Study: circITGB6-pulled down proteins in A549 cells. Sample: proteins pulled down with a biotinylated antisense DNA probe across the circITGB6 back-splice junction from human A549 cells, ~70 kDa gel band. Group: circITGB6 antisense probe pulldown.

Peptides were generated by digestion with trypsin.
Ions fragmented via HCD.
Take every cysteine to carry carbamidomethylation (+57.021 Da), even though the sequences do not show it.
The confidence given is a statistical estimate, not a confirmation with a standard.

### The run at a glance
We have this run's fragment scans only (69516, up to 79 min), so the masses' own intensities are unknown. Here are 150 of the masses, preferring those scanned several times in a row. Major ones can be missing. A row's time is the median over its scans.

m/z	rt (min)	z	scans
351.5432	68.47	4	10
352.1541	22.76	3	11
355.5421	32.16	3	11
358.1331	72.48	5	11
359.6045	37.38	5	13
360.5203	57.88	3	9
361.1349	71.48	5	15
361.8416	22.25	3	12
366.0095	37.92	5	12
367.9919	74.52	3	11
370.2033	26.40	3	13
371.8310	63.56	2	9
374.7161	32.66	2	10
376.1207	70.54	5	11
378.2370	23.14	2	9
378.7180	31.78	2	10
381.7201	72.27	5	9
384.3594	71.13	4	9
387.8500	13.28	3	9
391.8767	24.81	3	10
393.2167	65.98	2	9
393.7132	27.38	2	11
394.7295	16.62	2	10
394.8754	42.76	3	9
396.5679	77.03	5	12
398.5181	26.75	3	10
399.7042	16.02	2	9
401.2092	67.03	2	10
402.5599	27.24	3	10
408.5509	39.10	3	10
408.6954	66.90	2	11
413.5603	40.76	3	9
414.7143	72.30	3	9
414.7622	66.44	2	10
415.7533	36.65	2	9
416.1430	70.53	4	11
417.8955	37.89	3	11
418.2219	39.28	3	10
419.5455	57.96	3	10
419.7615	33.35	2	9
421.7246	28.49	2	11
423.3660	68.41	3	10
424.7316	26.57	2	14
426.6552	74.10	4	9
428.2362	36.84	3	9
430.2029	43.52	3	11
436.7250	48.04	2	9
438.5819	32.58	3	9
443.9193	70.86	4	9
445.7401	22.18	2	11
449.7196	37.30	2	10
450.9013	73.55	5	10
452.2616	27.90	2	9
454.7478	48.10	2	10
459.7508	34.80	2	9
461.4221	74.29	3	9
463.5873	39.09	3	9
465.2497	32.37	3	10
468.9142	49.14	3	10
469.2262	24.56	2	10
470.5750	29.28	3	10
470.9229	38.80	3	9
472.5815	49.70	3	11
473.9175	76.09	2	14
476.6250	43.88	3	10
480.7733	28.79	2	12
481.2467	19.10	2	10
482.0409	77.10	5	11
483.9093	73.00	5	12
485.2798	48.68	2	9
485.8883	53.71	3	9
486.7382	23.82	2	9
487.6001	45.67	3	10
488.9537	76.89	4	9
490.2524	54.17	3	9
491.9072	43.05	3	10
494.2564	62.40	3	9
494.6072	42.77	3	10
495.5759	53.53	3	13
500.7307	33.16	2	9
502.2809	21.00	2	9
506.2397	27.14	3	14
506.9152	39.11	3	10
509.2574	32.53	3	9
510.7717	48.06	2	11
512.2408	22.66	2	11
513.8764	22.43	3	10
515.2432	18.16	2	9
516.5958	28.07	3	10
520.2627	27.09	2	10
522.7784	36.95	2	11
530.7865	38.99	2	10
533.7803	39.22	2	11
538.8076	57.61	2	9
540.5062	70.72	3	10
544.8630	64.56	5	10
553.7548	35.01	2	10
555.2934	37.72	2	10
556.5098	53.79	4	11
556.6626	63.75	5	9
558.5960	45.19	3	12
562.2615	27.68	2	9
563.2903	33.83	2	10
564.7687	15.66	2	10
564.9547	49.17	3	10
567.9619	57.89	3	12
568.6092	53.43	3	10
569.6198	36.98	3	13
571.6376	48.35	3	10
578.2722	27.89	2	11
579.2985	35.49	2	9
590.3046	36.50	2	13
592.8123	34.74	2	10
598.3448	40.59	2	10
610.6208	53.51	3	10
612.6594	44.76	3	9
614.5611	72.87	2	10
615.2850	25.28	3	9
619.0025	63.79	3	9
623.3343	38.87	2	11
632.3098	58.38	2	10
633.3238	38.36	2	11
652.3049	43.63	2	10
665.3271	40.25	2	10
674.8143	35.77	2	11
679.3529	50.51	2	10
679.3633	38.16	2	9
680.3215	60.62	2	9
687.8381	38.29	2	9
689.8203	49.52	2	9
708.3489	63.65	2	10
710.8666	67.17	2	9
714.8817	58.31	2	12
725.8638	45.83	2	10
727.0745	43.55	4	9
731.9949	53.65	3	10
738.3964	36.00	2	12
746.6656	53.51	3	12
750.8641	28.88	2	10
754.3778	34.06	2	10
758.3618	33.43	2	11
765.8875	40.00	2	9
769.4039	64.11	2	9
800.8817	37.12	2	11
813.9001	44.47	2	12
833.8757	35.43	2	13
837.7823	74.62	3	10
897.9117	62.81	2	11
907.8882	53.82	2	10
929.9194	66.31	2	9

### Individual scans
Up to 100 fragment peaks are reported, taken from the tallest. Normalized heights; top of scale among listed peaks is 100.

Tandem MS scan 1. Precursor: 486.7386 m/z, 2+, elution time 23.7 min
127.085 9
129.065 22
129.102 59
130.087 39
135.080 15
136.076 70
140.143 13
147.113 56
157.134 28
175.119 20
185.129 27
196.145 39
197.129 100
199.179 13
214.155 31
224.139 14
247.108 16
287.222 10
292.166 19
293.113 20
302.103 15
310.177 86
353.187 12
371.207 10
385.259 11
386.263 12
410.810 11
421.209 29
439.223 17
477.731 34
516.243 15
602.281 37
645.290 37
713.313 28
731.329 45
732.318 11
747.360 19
Peak assignments: 147.11 is y1 +K, 310.18 is y2 +Y, 439.22 is y3 +E, 602.28 is y4 +Y, 731.33 is y5 +E, 129.10 is y1-18, 130.09 is y1-17, 292.17 is y2-18, 421.21 is y3-18, 713.31 is y5-18, 224.14 is b2-18, 353.19 is b3-18, 516.24 is b4-18, 645.29 is b5-18, 214.16 is a2, 477.73 is precursor-18^2+, 293.11 is int. EY, 136.08 is immonium Y
Assignment: QIEYEYK (prob. 0.99)
Source protein: Lamin-B1 (LMNB1, P20700)

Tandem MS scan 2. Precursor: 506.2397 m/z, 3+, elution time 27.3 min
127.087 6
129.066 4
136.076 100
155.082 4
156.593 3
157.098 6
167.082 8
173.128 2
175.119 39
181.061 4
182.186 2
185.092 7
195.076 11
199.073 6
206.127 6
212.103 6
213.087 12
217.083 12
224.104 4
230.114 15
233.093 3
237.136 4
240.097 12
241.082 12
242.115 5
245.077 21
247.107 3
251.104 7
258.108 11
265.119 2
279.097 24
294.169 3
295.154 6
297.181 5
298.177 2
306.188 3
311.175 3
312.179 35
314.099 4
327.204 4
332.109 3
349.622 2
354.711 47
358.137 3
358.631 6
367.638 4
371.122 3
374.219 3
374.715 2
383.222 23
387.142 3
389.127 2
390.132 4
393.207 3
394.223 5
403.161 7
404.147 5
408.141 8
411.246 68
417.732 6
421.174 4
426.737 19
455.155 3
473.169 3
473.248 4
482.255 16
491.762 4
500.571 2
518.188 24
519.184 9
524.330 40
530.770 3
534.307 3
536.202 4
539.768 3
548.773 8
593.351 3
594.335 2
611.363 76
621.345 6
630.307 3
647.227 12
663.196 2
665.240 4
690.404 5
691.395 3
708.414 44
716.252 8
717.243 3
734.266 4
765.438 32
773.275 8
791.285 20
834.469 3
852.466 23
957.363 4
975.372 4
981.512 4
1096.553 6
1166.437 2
Peak assignments: 175.12 is y1 +R, 312.18 is y2 +H, 156.59 is y2^2+, 411.25 is y3 +V, 206.13 is y3^2+, 524.33 is y4 +I, 611.36 is y5 +S, 306.19 is y5^2+, 708.41 is y6 +P, 354.71 is y6^2+, 765.44 is y7 +G, 383.22 is y7^2+, 852.47 is y8 +S, 426.74 is y8^2+, 981.51 is y9 +E, 548.77 is y10^2+ +D, 630.31 is y11^2+ +Y, 258.11 is b2 +QE, 421.17 is b3 +Y, 536.20 is b4 +D, 665.24 is b5 +E, 294.17 is y2-18, 295.15 is y2-17, 394.22 is y3-17, 593.35 is y5-18, 594.34 is y5-17, 297.18 is y5-18^2+, 690.40 is y6-18, 691.40 is y6-17, 374.22 is y7-18^2+, 834.47 is y8-18, 417.73 is y8-18^2+, 482.26 is y9-18^2+, 539.77 is y10-18^2+, 240.10 is b2-18, 241.08 is b2-17, 403.16 is b3-18, 404.15 is b3-17, 518.19 is b4-18, 647.23 is b5-18, 734.27 is b6-18, 791.29 is b7-18, 975.37 is b9-18, 230.11 is a2, 500.57 is precursor-17^3+, 127.09 is int. GP-28, 155.08 is int. GP, 157.10 is int. PS-28, 167.08 is int. PS-18, 185.09 is int. PS, 199.07 is int. ES-18, 217.08 is int. ES, 224.10 is int. SGP-18, 237.14 is int. VH, 242.12 is int. SGP, 245.08 is int. DE, 251.10 is int. YD-28, 279.10 is int. YD, 298.18 is int. PSI, 314.10 is int. DES-18, 332.11 is int. DES, 390.13 is int. EYD-18, 408.14 is int. EYD, 534.31 is int. PSIVH, 136.08 is immonium Y
Assignment: QEYDESGPSIVHR (prob. 0.99)
Source protein: Actin, cytoplasmic 2 (ACTG1, P63261) (or a close relative)

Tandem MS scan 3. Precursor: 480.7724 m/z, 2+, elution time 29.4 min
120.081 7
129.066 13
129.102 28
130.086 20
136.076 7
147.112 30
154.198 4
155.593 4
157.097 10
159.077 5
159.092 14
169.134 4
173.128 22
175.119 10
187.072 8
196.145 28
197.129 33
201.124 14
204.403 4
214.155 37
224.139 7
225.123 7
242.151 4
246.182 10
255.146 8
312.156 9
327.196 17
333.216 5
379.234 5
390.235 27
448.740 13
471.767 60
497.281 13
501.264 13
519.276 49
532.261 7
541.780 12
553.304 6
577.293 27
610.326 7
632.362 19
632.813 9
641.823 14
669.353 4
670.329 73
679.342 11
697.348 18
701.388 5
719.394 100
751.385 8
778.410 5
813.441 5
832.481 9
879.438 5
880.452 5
Peak assignments: 147.11 is y1 +K, 246.18 is y2 +V, 333.22 is y3 +S, 390.24 is y4 +G, 519.28 is y5 +E, 632.36 is y6 +L, 719.39 is y7 +S, 832.48 is y8 +I, 242.15 is b2 +QI, 129.10 is y1-18, 130.09 is y1-17, 501.26 is y5-18, 701.39 is y7-18, 224.14 is b2-18, 225.12 is b2-17, 312.16 is b3-17, 553.30 is b5-18, 610.33 is b6-18, 697.35 is b7-18, 214.16 is a2, 471.77 is precursor-18^2+, 159.08 is int. EG-28, 173.13 is int. IS-28, 187.07 is int. EG, 201.12 is int. IS
Assignment: QISLEGSVK (prob. 0.99)
Source protein: Caveolae-associated protein 2 (CAVIN2, O95810)

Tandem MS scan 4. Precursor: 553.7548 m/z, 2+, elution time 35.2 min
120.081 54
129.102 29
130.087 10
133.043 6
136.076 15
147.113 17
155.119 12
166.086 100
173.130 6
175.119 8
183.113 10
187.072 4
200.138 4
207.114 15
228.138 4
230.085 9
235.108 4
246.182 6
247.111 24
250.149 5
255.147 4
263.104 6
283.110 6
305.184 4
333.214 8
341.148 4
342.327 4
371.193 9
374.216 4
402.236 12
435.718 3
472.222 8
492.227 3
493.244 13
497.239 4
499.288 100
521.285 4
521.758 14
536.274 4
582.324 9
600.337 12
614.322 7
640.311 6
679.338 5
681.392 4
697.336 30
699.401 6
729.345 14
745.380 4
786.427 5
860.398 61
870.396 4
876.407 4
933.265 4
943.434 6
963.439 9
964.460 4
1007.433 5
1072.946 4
Peak assignments: 147.11 is y1 +K, 246.18 is y2 +V, 333.21 is y3 +S, 493.24 is y4 +C, 640.31 is y5 +F, 697.34 is y6 +G, 860.40 is y7 +Y, 1007.43 is y8 +M[+15.9949], 247.11 is b2 +VM[+15.9949], 129.10 is y1-18, 130.09 is y1-17, 943.43 is y8-64, 183.11 is b2-64, 521.76 is precursor-64^2+, 120.08 is immonium F, 133.04 is immonium C(cam), 136.08 is immonium Y
Assignment: VM[+15.9949]YGFCSVK (prob. 0.99)
Source protein: Drebrin (DBN1, Q16643)
Likely also present: LKGEATVSFDDPPSAK, 3+, precursor 554.62. Ions: 305.18 is y3, 402.24 is y4, 499.29 is b5, 600.34 is b6, 699.40 is b7, 729.35 is y7, 876.41 is y8, 963.44 is y9

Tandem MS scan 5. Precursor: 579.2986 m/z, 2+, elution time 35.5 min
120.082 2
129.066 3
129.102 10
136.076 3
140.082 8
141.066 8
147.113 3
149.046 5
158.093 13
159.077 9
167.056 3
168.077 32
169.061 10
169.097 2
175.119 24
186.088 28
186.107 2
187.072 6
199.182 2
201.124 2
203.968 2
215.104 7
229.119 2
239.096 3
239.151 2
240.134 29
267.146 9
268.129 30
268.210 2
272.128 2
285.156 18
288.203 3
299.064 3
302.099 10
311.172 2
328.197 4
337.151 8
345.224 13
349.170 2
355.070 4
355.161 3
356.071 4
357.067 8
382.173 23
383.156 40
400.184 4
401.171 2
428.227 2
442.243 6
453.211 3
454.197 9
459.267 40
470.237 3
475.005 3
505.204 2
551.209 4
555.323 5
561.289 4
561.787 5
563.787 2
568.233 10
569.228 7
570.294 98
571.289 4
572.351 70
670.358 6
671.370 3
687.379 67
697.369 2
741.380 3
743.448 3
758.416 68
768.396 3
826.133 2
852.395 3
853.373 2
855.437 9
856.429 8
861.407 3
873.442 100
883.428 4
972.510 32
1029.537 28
Peak assignments: 175.12 is y1 +R, 288.20 is y2 +L, 345.22 is y3 +G, 459.27 is y4 +N, 572.35 is y5 +I, 687.38 is y6 +D, 758.42 is y7 +A, 873.44 is y8 +D, 972.51 is y9 +V, 1029.54 is y10 +G, 186.09 is b2 +QG, 285.16 is b3 +V, 400.18 is b4 +D, 328.20 is y3-17, 442.24 is y4-17, 555.32 is y5-17, 670.36 is y6-17, 855.44 is y8-18, 168.08 is b2-18, 169.06 is b2-17, 267.15 is b3-18, 268.13 is b3-17, 382.17 is b4-18, 383.16 is b4-17, 453.21 is b5-18, 454.20 is b5-17, 568.23 is b6-18, 853.37 is b9-17, 158.09 is a2, 570.29 is precursor-18^2+, 159.08 is int. DA-28, 187.07 is int. DA, 201.12 is int. DI-28, 215.10 is int. VD, 229.12 is int. DI, 302.10 is int. DAD
Assignment: QGVDADINGLR (prob. 0.99)
Source protein: Keratin, type I cytoskeletal 9 (KRT9, P35527) (or a close relative), a common contaminant

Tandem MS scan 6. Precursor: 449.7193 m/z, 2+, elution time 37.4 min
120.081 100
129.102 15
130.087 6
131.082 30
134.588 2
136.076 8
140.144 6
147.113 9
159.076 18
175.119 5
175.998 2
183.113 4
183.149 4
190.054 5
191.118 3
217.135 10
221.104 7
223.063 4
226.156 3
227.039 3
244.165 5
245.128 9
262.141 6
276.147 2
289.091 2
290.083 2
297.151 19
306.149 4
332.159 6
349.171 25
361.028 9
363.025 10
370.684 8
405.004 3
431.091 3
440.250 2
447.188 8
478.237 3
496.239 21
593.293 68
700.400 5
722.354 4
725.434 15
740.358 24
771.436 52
Peak assignments: 147.11 is y1 +K, 262.14 is y2 +D, 349.17 is y3 +S, 496.24 is y4 +F, 593.29 is y5 +P, 297.15 is y5^2+, 740.36 is y6 +F, 370.68 is y6^2+, 159.08 is b2 +SA, 306.15 is b3 +F, 129.10 is y1-18, 130.09 is y1-17, 478.24 is y4-18, 722.35 is y6-18, 131.08 is a2, 217.14 is int. FP-28, 245.13 is int. FP, 332.16 is int. PFS, 447.19 is int. PFSD, 120.08 is immonium F
Assignment: SAFPFSDK (prob. 0.99)
Source protein: Clathrin interactor 1 (CLINT1, Q14677)

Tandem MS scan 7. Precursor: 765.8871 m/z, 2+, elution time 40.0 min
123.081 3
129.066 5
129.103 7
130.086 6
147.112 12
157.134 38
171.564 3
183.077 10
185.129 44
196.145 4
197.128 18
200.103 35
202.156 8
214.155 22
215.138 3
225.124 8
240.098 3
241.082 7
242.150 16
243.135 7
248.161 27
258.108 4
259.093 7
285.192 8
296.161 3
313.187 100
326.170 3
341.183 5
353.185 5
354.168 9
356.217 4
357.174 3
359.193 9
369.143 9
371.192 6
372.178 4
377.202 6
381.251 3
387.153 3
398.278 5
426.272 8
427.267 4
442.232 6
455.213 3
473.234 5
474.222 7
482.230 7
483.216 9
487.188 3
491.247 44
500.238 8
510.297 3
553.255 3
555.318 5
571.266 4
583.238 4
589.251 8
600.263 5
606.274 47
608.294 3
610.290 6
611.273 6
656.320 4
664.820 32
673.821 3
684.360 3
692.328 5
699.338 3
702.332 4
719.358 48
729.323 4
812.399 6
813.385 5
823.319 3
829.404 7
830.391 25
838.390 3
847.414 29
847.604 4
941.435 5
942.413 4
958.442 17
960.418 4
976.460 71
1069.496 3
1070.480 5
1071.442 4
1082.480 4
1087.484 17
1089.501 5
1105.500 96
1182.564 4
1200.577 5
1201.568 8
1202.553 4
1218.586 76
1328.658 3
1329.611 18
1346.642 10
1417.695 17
Peak assignments: 147.11 is y1 +K, 248.16 is y2 +T, 377.20 is y3 +E, 491.25 is y4 +N, 606.27 is y5 +D, 719.36 is y6 +L, 847.41 is y7 +Q, 976.46 is y8 +E, 1105.50 is y9 +E, 553.26 is y9^2+, 1218.59 is y10 +L, 1346.64 is y11 +Q, 673.82 is y11^2+, 1417.70 is y12 +A, 185.13 is b2 +IA, 313.19 is b3 +Q, 426.27 is b4 +L, 555.32 is b5 +E, 684.36 is b6 +E, 129.10 is y1-18, 130.09 is y1-17, 359.19 is y3-18, 473.23 is y4-18, 474.22 is y4-17, 589.25 is y5-17, 702.33 is y6-17, 829.40 is y7-18, 830.39 is y7-17, 958.44 is y8-18, 1087.48 is y9-18, 1200.58 is y10-18, 1201.57 is y10-17, 1329.61 is y11-17, 664.82 is y11-18^2+, 296.16 is b3-17, 157.13 is a2, 285.19 is a3, 398.28 is a4, 200.10 is int. AQ, 214.16 is int. QL-28, 215.14 is int. LE-28, 225.12 is int. LE-18, 240.10 is int. EQ-18, 241.08 is int. EE-18, 242.15 is int. QL, 243.14 is int. LE, 258.11 is int. EQ, 259.09 is int. EE, 353.19 is int. QLE-18, 354.17 is int. LEE-18, 369.14 is int. EEQ-18, 371.19 is int. QLE, 372.18 is int. LEE, 387.15 is int. EEQ, 442.23 is int. AQLE, 500.24 is int. QLEE
Assignment: IAQLEEQLDNETK (prob. 0.99)
Source protein: Myosin-9 (MYH9, P35579)

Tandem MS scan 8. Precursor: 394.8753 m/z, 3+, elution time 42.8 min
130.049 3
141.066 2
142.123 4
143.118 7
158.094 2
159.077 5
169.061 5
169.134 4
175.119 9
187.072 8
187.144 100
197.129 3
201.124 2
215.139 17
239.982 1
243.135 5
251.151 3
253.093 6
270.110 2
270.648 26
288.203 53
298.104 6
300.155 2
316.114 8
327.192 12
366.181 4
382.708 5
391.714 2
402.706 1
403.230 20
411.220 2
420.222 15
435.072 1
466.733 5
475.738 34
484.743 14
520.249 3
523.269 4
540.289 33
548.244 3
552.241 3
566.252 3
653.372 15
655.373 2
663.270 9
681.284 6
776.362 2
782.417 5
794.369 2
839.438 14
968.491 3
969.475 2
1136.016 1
Peak assignments: 175.12 is y1 +R, 288.20 is y2 +L, 403.23 is y3 +D, 540.29 is y4 +H, 270.65 is y4^2+, 653.37 is y5 +L, 327.19 is y5^2+, 782.42 is y6 +E, 391.71 is y6^2+, 839.44 is y7 +G, 420.22 is y7^2+, 484.74 is y8^2+ +E, 215.14 is b2 +TL, 158.09 is y1-17, 382.71 is y6-18^2+, 411.22 is y7-18^2+, 475.74 is y8-18^2+, 197.13 is b2-18, 187.14 is a2, 159.08 is int. EG-28, 169.06 is int. EG-18, 187.07 is int. EG, 243.14 is int. LE, 251.15 is int. LH, 253.09 is int. HD, 298.10 is int. EGE-18, 300.16 is int. LEG, 316.11 is int. EGE
Assignment: TLEGELHDLR (prob. 0.99)
Source protein: Prelamin-A/C (LMNA, P02545)

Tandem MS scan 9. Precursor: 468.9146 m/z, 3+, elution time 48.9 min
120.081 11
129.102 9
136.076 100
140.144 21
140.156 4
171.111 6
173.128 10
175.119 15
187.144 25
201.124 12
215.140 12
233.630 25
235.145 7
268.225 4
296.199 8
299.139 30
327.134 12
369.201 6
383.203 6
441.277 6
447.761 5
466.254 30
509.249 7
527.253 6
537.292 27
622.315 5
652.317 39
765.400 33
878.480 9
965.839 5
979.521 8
Peak assignments: 175.12 is y1 +R, 369.20 is y3 +GH, 466.25 is y4 +P, 233.63 is y4^2+, 537.29 is y5 +A, 652.32 is y6 +D, 765.40 is y7 +I, 383.20 is y7^2+, 878.48 is y8 +I, 979.52 is y9 +T, 327.13 is b2 +YY, 527.25 is b4 +VT, 509.25 is b4-18, 622.32 is b5-18, 299.14 is a2, 173.13 is int. VT-28, 187.14 is int. TI-28, 201.12 is int. VT, 215.14 is int. TI, 136.08 is immonium Y
Assignment: YYVTIIDAPGHR (prob. 0.99)
Source protein: Elongation factor 1-alpha 1 (EEF1A1, P68104) (or a close relative)

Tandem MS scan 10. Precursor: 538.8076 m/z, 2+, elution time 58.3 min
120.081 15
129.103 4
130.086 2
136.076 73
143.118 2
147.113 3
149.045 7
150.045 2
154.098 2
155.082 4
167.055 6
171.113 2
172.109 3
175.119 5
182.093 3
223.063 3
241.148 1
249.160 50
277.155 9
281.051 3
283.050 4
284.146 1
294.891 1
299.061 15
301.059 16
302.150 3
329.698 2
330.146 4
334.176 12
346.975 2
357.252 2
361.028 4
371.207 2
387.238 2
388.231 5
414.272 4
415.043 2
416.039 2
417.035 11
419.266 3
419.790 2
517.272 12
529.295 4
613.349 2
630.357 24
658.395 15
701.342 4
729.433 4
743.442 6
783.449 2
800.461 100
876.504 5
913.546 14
Peak assignments: 175.12 is y1 +R, 388.23 is y3 +NV, 517.27 is y4 +E, 630.36 is y5 +L, 743.44 is y6 +L, 800.46 is y7 +G, 913.55 is y8 +L, 277.16 is b2 +YL, 334.18 is b3 +G, 371.21 is y3-17, 249.16 is a2, 143.12 is int. LG-28, 171.11 is int. LG, 136.08 is immonium Y
Assignment: YLGLLENVR (prob. 0.99)
Source protein: Unconventional myosin-Ib (MYO1B, O43795) (or a close relative)

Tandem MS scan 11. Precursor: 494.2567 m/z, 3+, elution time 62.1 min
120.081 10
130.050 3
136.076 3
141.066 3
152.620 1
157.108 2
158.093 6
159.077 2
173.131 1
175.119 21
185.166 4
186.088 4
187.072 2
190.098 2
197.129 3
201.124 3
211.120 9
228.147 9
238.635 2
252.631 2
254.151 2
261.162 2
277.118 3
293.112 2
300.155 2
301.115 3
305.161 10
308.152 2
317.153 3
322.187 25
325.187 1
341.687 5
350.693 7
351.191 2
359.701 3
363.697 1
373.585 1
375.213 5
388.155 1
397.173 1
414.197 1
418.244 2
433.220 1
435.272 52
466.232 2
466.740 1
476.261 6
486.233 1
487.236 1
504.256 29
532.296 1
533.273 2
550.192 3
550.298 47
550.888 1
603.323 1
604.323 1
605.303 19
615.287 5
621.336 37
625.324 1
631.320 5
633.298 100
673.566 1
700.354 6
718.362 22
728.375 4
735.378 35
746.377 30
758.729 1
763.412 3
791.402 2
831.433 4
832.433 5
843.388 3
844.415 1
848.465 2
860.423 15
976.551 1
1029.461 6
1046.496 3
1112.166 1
Peak assignments: 175.12 is y1 +R, 322.19 is y2 +F, 435.27 is y3 +L, 550.30 is y4 +D, 621.34 is y5 +A, 735.38 is y6 +N, 848.47 is y7 +L, 228.15 is b2 +AR, 375.21 is b3 +F, 504.26 is b4 +E, 252.63 is b4^2+, 633.30 is b5 +E, 317.15 is b5^2+, 746.38 is b6 +L, 860.42 is b7 +N, 466.23 is b8^2+ +A, 1046.50 is b9 +D, 157.11 is y1-18, 158.09 is y1-17, 305.16 is y2-17, 418.24 is y3-17, 533.27 is y4-17, 603.32 is y5-18, 831.43 is y7-17, 211.12 is b2-17, 615.29 is b5-18, 728.38 is b6-18, 1029.46 is b9-17, 476.26 is a4, 605.30 is a5, 832.43 is a7, 159.08 is int. AD-28, 186.09 is int. NA, 187.07 is int. AD, 261.16 is int. LF, 277.12 is int. FE, 300.16 is int. ADL, 301.12 is int. NAD, 414.20 is int. LNAD, 433.22 is int. RFE, 120.08 is immonium F
Assignment: ARFEELNADLFR (prob. 0.99)
Source protein: Heat shock cognate 71 kDa protein (HSPA8, P11142) (or a close relative)

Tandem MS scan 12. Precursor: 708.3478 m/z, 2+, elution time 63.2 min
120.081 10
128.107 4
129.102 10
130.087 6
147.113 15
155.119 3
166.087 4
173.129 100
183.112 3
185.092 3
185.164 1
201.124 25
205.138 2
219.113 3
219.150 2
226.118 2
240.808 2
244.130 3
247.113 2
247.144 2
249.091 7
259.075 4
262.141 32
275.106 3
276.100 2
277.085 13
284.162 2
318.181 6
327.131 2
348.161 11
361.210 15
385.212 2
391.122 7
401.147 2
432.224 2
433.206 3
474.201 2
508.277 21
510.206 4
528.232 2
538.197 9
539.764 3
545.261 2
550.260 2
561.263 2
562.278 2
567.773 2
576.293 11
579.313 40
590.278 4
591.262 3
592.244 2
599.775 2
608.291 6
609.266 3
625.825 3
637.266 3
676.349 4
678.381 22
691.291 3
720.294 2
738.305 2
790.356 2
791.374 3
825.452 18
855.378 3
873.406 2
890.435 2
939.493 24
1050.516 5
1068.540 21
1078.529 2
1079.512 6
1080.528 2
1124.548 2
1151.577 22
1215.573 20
Peak assignments: 147.11 is y1 +K, 262.14 is y2 +D, 361.21 is y3 +V, 508.28 is y4 +F, 579.31 is y5 +A, 678.38 is y6 +V, 825.45 is y7 +F, 939.49 is y8 +N, 1068.54 is y9 +E, 1215.57 is y10 +M[+15.9949], 608.29 is y10^2+, 201.12 is b2 +TV, 348.16 is b3 +M[+15.9949], 738.31 is b6 +ENF, 129.10 is y1-18, 130.09 is y1-17, 244.13 is y2-18, 1050.52 is y9-18, 1151.58 is y10-64, 576.29 is y10-64^2+, 599.78 is y10-17^2+, 183.11 is b2-18, 284.16 is b3-64, 720.29 is b6-18, 173.13 is a2, 676.35 is precursor-64^2+, 219.11 is int. AF, 219.15 is int. FV-28, 247.11 is int. VM[+15.9949], 247.14 is int. FV, 249.09 is int. M[+15.9949]E-28, 259.08 is int. M[+15.9949]E-18, 277.09 is int. M[+15.9949]E, 318.18 is int. FVA, 432.22 is int. NFVA, 433.21 is int. AFVD, 538.20 is int. M[+15.9949]ENF, 120.08 is immonium F
Assignment: TVM[+15.9949]ENFVAFVDK (prob. 0.99)
Source protein: Albumin (ALB, P02769, Bos taurus), a common contaminant

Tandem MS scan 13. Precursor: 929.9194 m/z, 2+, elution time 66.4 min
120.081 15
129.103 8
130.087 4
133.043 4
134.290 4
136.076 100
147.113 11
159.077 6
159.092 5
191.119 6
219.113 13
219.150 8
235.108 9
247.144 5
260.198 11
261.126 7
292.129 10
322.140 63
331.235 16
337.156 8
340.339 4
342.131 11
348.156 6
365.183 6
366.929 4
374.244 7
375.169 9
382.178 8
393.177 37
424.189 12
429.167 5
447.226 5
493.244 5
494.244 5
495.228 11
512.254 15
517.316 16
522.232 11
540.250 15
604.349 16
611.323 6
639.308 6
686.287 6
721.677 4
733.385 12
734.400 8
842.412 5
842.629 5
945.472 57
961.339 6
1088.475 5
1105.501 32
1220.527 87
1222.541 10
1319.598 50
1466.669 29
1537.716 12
Peak assignments: 147.11 is y1 +K, 260.20 is y2 +L, 331.24 is y3 +A, 517.32 is y4 +W, 604.35 is y5 +S, 733.39 is y6 +E, 945.47 is y8 +PD, 1105.50 is y9 +C, 1220.53 is y10 +D, 1319.60 is y11 +V, 1466.67 is y12 +F, 1537.72 is y13 +A, 159.08 is b2 +TG, 322.14 is b3 +Y, 393.18 is b4 +A, 540.25 is b5 +F, 639.31 is b6 +V, 129.10 is y1-18, 130.09 is y1-17, 1088.48 is y9-17, 375.17 is b4-18, 522.23 is b5-18, 365.18 is a4, 512.25 is a5, 611.32 is a6, 191.12 is int. AF-28, 219.11 is int. AF, 219.15 is int. FV-28, 235.11 is int. YA, 247.14 is int. FV, 292.13 is int. GYA, 342.13 is int. PDE, 382.18 is int. YAF, 120.08 is immonium F, 133.04 is immonium C(cam), 136.08 is immonium Y, 159.09 is immonium W
Assignment: TGYAFVDCPDESWALK (prob. 0.99)
Source protein: Insulin-like growth factor 2 mRNA-binding protein 3 (IGF2BP3, O00425)

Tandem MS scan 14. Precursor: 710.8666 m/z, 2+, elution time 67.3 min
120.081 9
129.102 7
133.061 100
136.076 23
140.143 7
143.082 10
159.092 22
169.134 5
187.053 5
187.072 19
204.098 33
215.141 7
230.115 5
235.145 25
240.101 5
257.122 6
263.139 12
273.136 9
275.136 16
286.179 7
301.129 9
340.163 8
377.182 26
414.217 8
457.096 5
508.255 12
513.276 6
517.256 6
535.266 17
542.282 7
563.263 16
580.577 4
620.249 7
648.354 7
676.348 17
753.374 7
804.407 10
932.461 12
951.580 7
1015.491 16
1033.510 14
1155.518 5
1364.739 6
Peak assignments: 133.06 is y1 +N, 204.10 is y2 +A, 275.14 is y3 +A, 263.14 is b2 +YV, 377.18 is b3 +N, 563.26 is b4 +W, 676.35 is b5 +I, 804.41 is b6 +Q, 932.46 is b7 +Q, 1033.51 is b8 +T, 187.07 is y2-17, 257.12 is y3-18, 1015.49 is b8-18, 235.15 is a2, 535.27 is a4, 648.35 is a5, 143.08 is int. AA, 215.14 is int. TI, 230.12 is int. QT, 273.14 is int. NW-28, 286.18 is int. TIA, 301.13 is int. NW, 414.22 is int. NWI, 136.08 is immonium Y, 159.09 is immonium W
Assignment: YVNWIQQTIAAN (prob. 0.99)
Source protein: Trypsin (P00761, Sus scrofa), a common contaminant

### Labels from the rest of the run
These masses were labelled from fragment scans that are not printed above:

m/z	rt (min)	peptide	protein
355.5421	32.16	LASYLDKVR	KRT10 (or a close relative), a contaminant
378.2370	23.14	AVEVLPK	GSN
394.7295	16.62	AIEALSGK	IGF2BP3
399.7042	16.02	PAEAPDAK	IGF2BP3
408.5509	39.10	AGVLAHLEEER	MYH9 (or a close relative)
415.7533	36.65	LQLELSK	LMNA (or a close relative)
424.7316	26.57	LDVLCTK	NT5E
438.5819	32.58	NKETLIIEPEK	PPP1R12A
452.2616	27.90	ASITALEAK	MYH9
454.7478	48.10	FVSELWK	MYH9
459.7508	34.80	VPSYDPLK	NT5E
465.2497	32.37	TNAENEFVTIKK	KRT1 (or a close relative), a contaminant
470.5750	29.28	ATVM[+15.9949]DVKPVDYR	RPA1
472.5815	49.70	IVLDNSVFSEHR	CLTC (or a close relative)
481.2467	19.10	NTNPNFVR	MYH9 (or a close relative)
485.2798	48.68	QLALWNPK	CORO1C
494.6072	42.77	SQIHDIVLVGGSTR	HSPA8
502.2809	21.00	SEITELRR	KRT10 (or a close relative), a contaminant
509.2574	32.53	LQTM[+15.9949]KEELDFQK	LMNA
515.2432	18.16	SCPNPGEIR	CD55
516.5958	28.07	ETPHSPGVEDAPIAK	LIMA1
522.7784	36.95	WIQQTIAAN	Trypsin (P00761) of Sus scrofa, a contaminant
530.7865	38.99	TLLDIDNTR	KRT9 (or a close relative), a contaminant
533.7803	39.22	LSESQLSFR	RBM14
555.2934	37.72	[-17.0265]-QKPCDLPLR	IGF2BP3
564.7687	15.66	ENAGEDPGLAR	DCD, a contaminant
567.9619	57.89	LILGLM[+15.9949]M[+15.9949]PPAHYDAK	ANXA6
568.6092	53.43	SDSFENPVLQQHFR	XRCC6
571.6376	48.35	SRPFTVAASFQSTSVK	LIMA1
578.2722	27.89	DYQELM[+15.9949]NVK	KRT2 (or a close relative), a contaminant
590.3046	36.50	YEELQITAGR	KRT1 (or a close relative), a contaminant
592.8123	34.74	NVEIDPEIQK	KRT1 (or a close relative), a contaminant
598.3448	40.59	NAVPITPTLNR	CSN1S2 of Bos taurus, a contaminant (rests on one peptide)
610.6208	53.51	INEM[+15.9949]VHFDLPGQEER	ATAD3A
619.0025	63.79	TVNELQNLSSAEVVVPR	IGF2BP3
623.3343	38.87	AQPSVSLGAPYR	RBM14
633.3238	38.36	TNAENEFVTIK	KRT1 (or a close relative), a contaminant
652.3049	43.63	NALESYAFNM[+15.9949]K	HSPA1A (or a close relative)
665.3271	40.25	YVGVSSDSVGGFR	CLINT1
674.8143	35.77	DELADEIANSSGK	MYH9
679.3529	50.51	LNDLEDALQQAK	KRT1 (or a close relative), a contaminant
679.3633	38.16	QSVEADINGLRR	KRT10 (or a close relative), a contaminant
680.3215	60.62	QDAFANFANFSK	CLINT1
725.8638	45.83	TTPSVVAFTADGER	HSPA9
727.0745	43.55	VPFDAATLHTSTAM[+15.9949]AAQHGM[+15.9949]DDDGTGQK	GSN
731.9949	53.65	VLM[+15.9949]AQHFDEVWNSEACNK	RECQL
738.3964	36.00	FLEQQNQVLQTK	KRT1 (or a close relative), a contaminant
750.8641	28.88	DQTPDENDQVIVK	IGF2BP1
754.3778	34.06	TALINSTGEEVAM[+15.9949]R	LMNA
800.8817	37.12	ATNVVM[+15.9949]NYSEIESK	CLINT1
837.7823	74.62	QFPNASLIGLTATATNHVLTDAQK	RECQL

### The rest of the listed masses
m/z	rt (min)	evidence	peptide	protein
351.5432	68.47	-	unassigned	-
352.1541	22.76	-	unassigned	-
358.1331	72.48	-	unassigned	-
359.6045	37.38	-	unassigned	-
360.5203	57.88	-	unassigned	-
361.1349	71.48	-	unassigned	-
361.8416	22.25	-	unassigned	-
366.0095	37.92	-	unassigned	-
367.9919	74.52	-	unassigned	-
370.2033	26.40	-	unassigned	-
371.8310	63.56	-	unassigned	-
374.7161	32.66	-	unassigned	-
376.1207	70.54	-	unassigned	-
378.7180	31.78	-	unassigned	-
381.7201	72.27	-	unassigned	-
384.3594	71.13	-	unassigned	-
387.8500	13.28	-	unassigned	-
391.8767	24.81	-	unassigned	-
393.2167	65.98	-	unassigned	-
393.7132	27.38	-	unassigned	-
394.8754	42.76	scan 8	TLEGELHDLR	LMNA
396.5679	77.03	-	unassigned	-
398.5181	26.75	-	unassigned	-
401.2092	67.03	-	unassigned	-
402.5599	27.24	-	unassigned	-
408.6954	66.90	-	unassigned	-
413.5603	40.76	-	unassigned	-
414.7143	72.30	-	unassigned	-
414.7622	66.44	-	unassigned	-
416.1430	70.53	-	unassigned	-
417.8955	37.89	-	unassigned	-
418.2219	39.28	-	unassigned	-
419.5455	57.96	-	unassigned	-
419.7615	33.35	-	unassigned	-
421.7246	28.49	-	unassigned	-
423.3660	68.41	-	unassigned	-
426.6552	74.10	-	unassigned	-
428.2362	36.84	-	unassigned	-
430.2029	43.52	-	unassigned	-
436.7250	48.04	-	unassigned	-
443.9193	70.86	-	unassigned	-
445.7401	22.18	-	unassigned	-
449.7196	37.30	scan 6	SAFPFSDK	CLINT1
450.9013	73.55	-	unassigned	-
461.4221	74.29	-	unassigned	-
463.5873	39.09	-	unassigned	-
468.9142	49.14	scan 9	YYVTIIDAPGHR	EEF1A1 (or a close relative)
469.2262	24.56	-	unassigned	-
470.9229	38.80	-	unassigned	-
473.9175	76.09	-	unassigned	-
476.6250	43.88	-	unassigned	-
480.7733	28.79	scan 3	QISLEGSVK	CAVIN2
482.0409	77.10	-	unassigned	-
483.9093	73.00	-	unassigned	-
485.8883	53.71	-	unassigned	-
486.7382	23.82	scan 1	QIEYEYK	LMNB1
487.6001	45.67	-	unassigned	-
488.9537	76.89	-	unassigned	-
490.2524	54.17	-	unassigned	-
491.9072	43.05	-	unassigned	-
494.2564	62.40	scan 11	ARFEELNADLFR	HSPA8 (or a close relative)
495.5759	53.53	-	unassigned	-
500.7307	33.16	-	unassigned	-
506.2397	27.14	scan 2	QEYDESGPSIVHR	ACTG1 (or a close relative)
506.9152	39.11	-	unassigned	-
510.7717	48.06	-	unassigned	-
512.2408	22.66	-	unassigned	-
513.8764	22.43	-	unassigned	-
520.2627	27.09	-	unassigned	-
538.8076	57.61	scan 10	YLGLLENVR	MYO1B (or a close relative)
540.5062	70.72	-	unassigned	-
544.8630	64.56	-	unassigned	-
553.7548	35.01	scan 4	VM[+15.9949]YGFCSVK	DBN1
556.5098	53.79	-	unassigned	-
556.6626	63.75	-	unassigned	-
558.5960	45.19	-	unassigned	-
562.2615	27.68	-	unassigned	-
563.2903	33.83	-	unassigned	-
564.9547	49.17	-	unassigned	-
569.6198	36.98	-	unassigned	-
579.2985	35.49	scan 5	QGVDADINGLR	KRT9 (or a close relative), a contaminant
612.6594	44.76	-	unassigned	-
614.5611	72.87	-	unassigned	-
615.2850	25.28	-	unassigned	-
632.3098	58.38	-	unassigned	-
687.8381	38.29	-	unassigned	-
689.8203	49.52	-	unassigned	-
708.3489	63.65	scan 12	TVM[+15.9949]ENFVAFVDK	ALB of Bos taurus, a contaminant
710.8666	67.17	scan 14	YVNWIQQTIAAN	Trypsin (P00761) of Sus scrofa, a contaminant
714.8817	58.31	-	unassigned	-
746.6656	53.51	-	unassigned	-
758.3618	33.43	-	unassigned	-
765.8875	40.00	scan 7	IAQLEEQLDNETK	MYH9
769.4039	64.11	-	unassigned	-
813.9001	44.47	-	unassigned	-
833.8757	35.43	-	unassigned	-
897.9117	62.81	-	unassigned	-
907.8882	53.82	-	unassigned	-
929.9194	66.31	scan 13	TGYAFVDCPDESWALK	IGF2BP3

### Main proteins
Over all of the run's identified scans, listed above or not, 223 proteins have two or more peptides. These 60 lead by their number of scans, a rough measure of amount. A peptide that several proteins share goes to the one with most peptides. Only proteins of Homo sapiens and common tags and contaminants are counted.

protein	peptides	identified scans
Insulin-like growth factor 2 mRNA-binding protein 3 (IGF2BP3, O00425)	57	402
ATP-dependent DNA helicase Q1 (RECQL, P46063)	51	335
Myosin-9 (MYH9, P35579)	90	254
Heat shock cognate 71 kDa protein (HSPA8, P11142)	41	213
Trypsin (P00761, Sus scrofa), a common contaminant	22	190
Keratin, type II cytoskeletal 1 (KRT1, P04264), a common contaminant	45	177
Albumin (ALB, P02769, Bos taurus), a common contaminant	45	170
5'-nucleotidase (NT5E, P21589)	33	159
Keratin, type I cytoskeletal 10 (KRT10, P13645), a common contaminant	30	133
Prelamin-A/C (LMNA, P02545)	43	127
Clathrin heavy chain 1 (CLTC, Q00610)	44	117
Unconventional myosin-Ic (MYO1C, O00159)	46	104
Keratin, type II cytoskeletal 2 epidermal (KRT2, P35908), a common contaminant	33	102
Actin, cytoplasmic 2 (ACTG1, P63261)	25	98
Unconventional myosin-Ib (MYO1B, O43795)	36	93
Heat shock 70 kDa protein 1A (HSPA1A, P0DMV8)	26	79
Myosin phosphatase Rho-interacting protein (MPRIP, Q6WCQ1)	36	71
Heterogeneous nuclear ribonucleoprotein M (HNRNPM, P52272)	27	69
Protein phosphatase 1 regulatory subunit 12A (PPP1R12A, O14974)	25	68
Keratin, type I cytoskeletal 9 (KRT9, P35527), a common contaminant	21	68
Clathrin interactor 1 (CLINT1, Q14677)	20	66
Probable ATP-dependent RNA helicase DDX5 (DDX5, P17844)	25	63
LIM domain and actin-binding protein 1 (LIMA1, Q9UHB6)	24	62
Stress-70 protein, mitochondrial (HSPA9, P38646)	23	60
LIM domain only protein 7 (LMO7, Q8WWI1)	30	56
Spectrin beta chain, non-erythrocytic 1 (SPTBN1, Q01082)	23	47
Annexin A6 (ANXA6, P08133)	24	46
Gelsolin (GSN, P06396)	19	46
Keratin, type II cytoskeletal 5 (KRT5, P13647), a common contaminant	18	45
Phosphatidylinositol-binding clathrin assembly protein (PICALM, Q13492)	18	45
Coronin-1C (CORO1C, Q9ULV4)	16	43
Drebrin (DBN1, Q16643)	15	43
Lamin-B1 (LMNB1, P20700)	21	39
Unconventional myosin-VI (MYO6, Q9UM54)	16	38
Ankycorbin (RAI14, Q9P0K7)	20	37
AP-2 complex subunit alpha-1 (AP2A1, O95782)	20	37
RNA-binding protein 14 (RBM14, Q96PK6)	15	37
Protein numb homolog (NUMB, P49757)	18	35
Caveolae-associated protein 2 (CAVIN2, O95810)	14	35
WD repeat-containing protein 1 (WDR1, O75083)	13	34
ATPase family AAA domain-containing protein 3A (ATAD3A, Q9NVI7)	12	34
RNA-binding protein FXR1 (FXR1, P51114)	16	33
EH domain-containing protein 1 (EHD1, Q9H4M9)	16	33
Alpha-actinin-4 (ACTN4, O43707)	15	33
Electrogenic aspartate/glutamate antiporter SLC25A13, mitochondrial (SLC25A13, Q9UJS0)	14	33
Cytoskeleton-associated protein 4 (CKAP4, Q07065)	16	32
Heat shock protein HSP 90-beta (HSP90AB1, P08238)	15	32
X-ray repair cross-complementing protein 6 (XRCC6, P12956)	13	31
Replication protein A 70 kDa DNA-binding subunit (RPA1, P27694)	17	30
Keratin, type I cytoskeletal 16 (KRT16, P08779), a common contaminant	15	30
Mitotic interactor and substrate of PLK1 (MISP, Q8IVT2)	15	30
Complement decay-accelerating factor (CD55, P08174)	13	29
Elongation factor 1-alpha 1 (EEF1A1, P68104) (or a close relative)	10	29
Keratin, type II cytoskeletal 6A (KRT6A, P02538), a common contaminant	13	28
Filamin-B (FLNB, O75369)	20	26
Dolichyl-diphosphooligosaccharide--protein glycosyltransferase subunit 1 (RPN1, P04843)	13	26
Spectrin alpha chain, non-erythrocytic 1 (SPTAN1, Q13813)	17	25
Zinc finger protein 185 (ZNF185, O15231)	16	25
EH domain-containing protein 2 (EHD2, Q9NZN4)	11	23
Protein phosphatase 1G (PPM1G, O15355)	10	23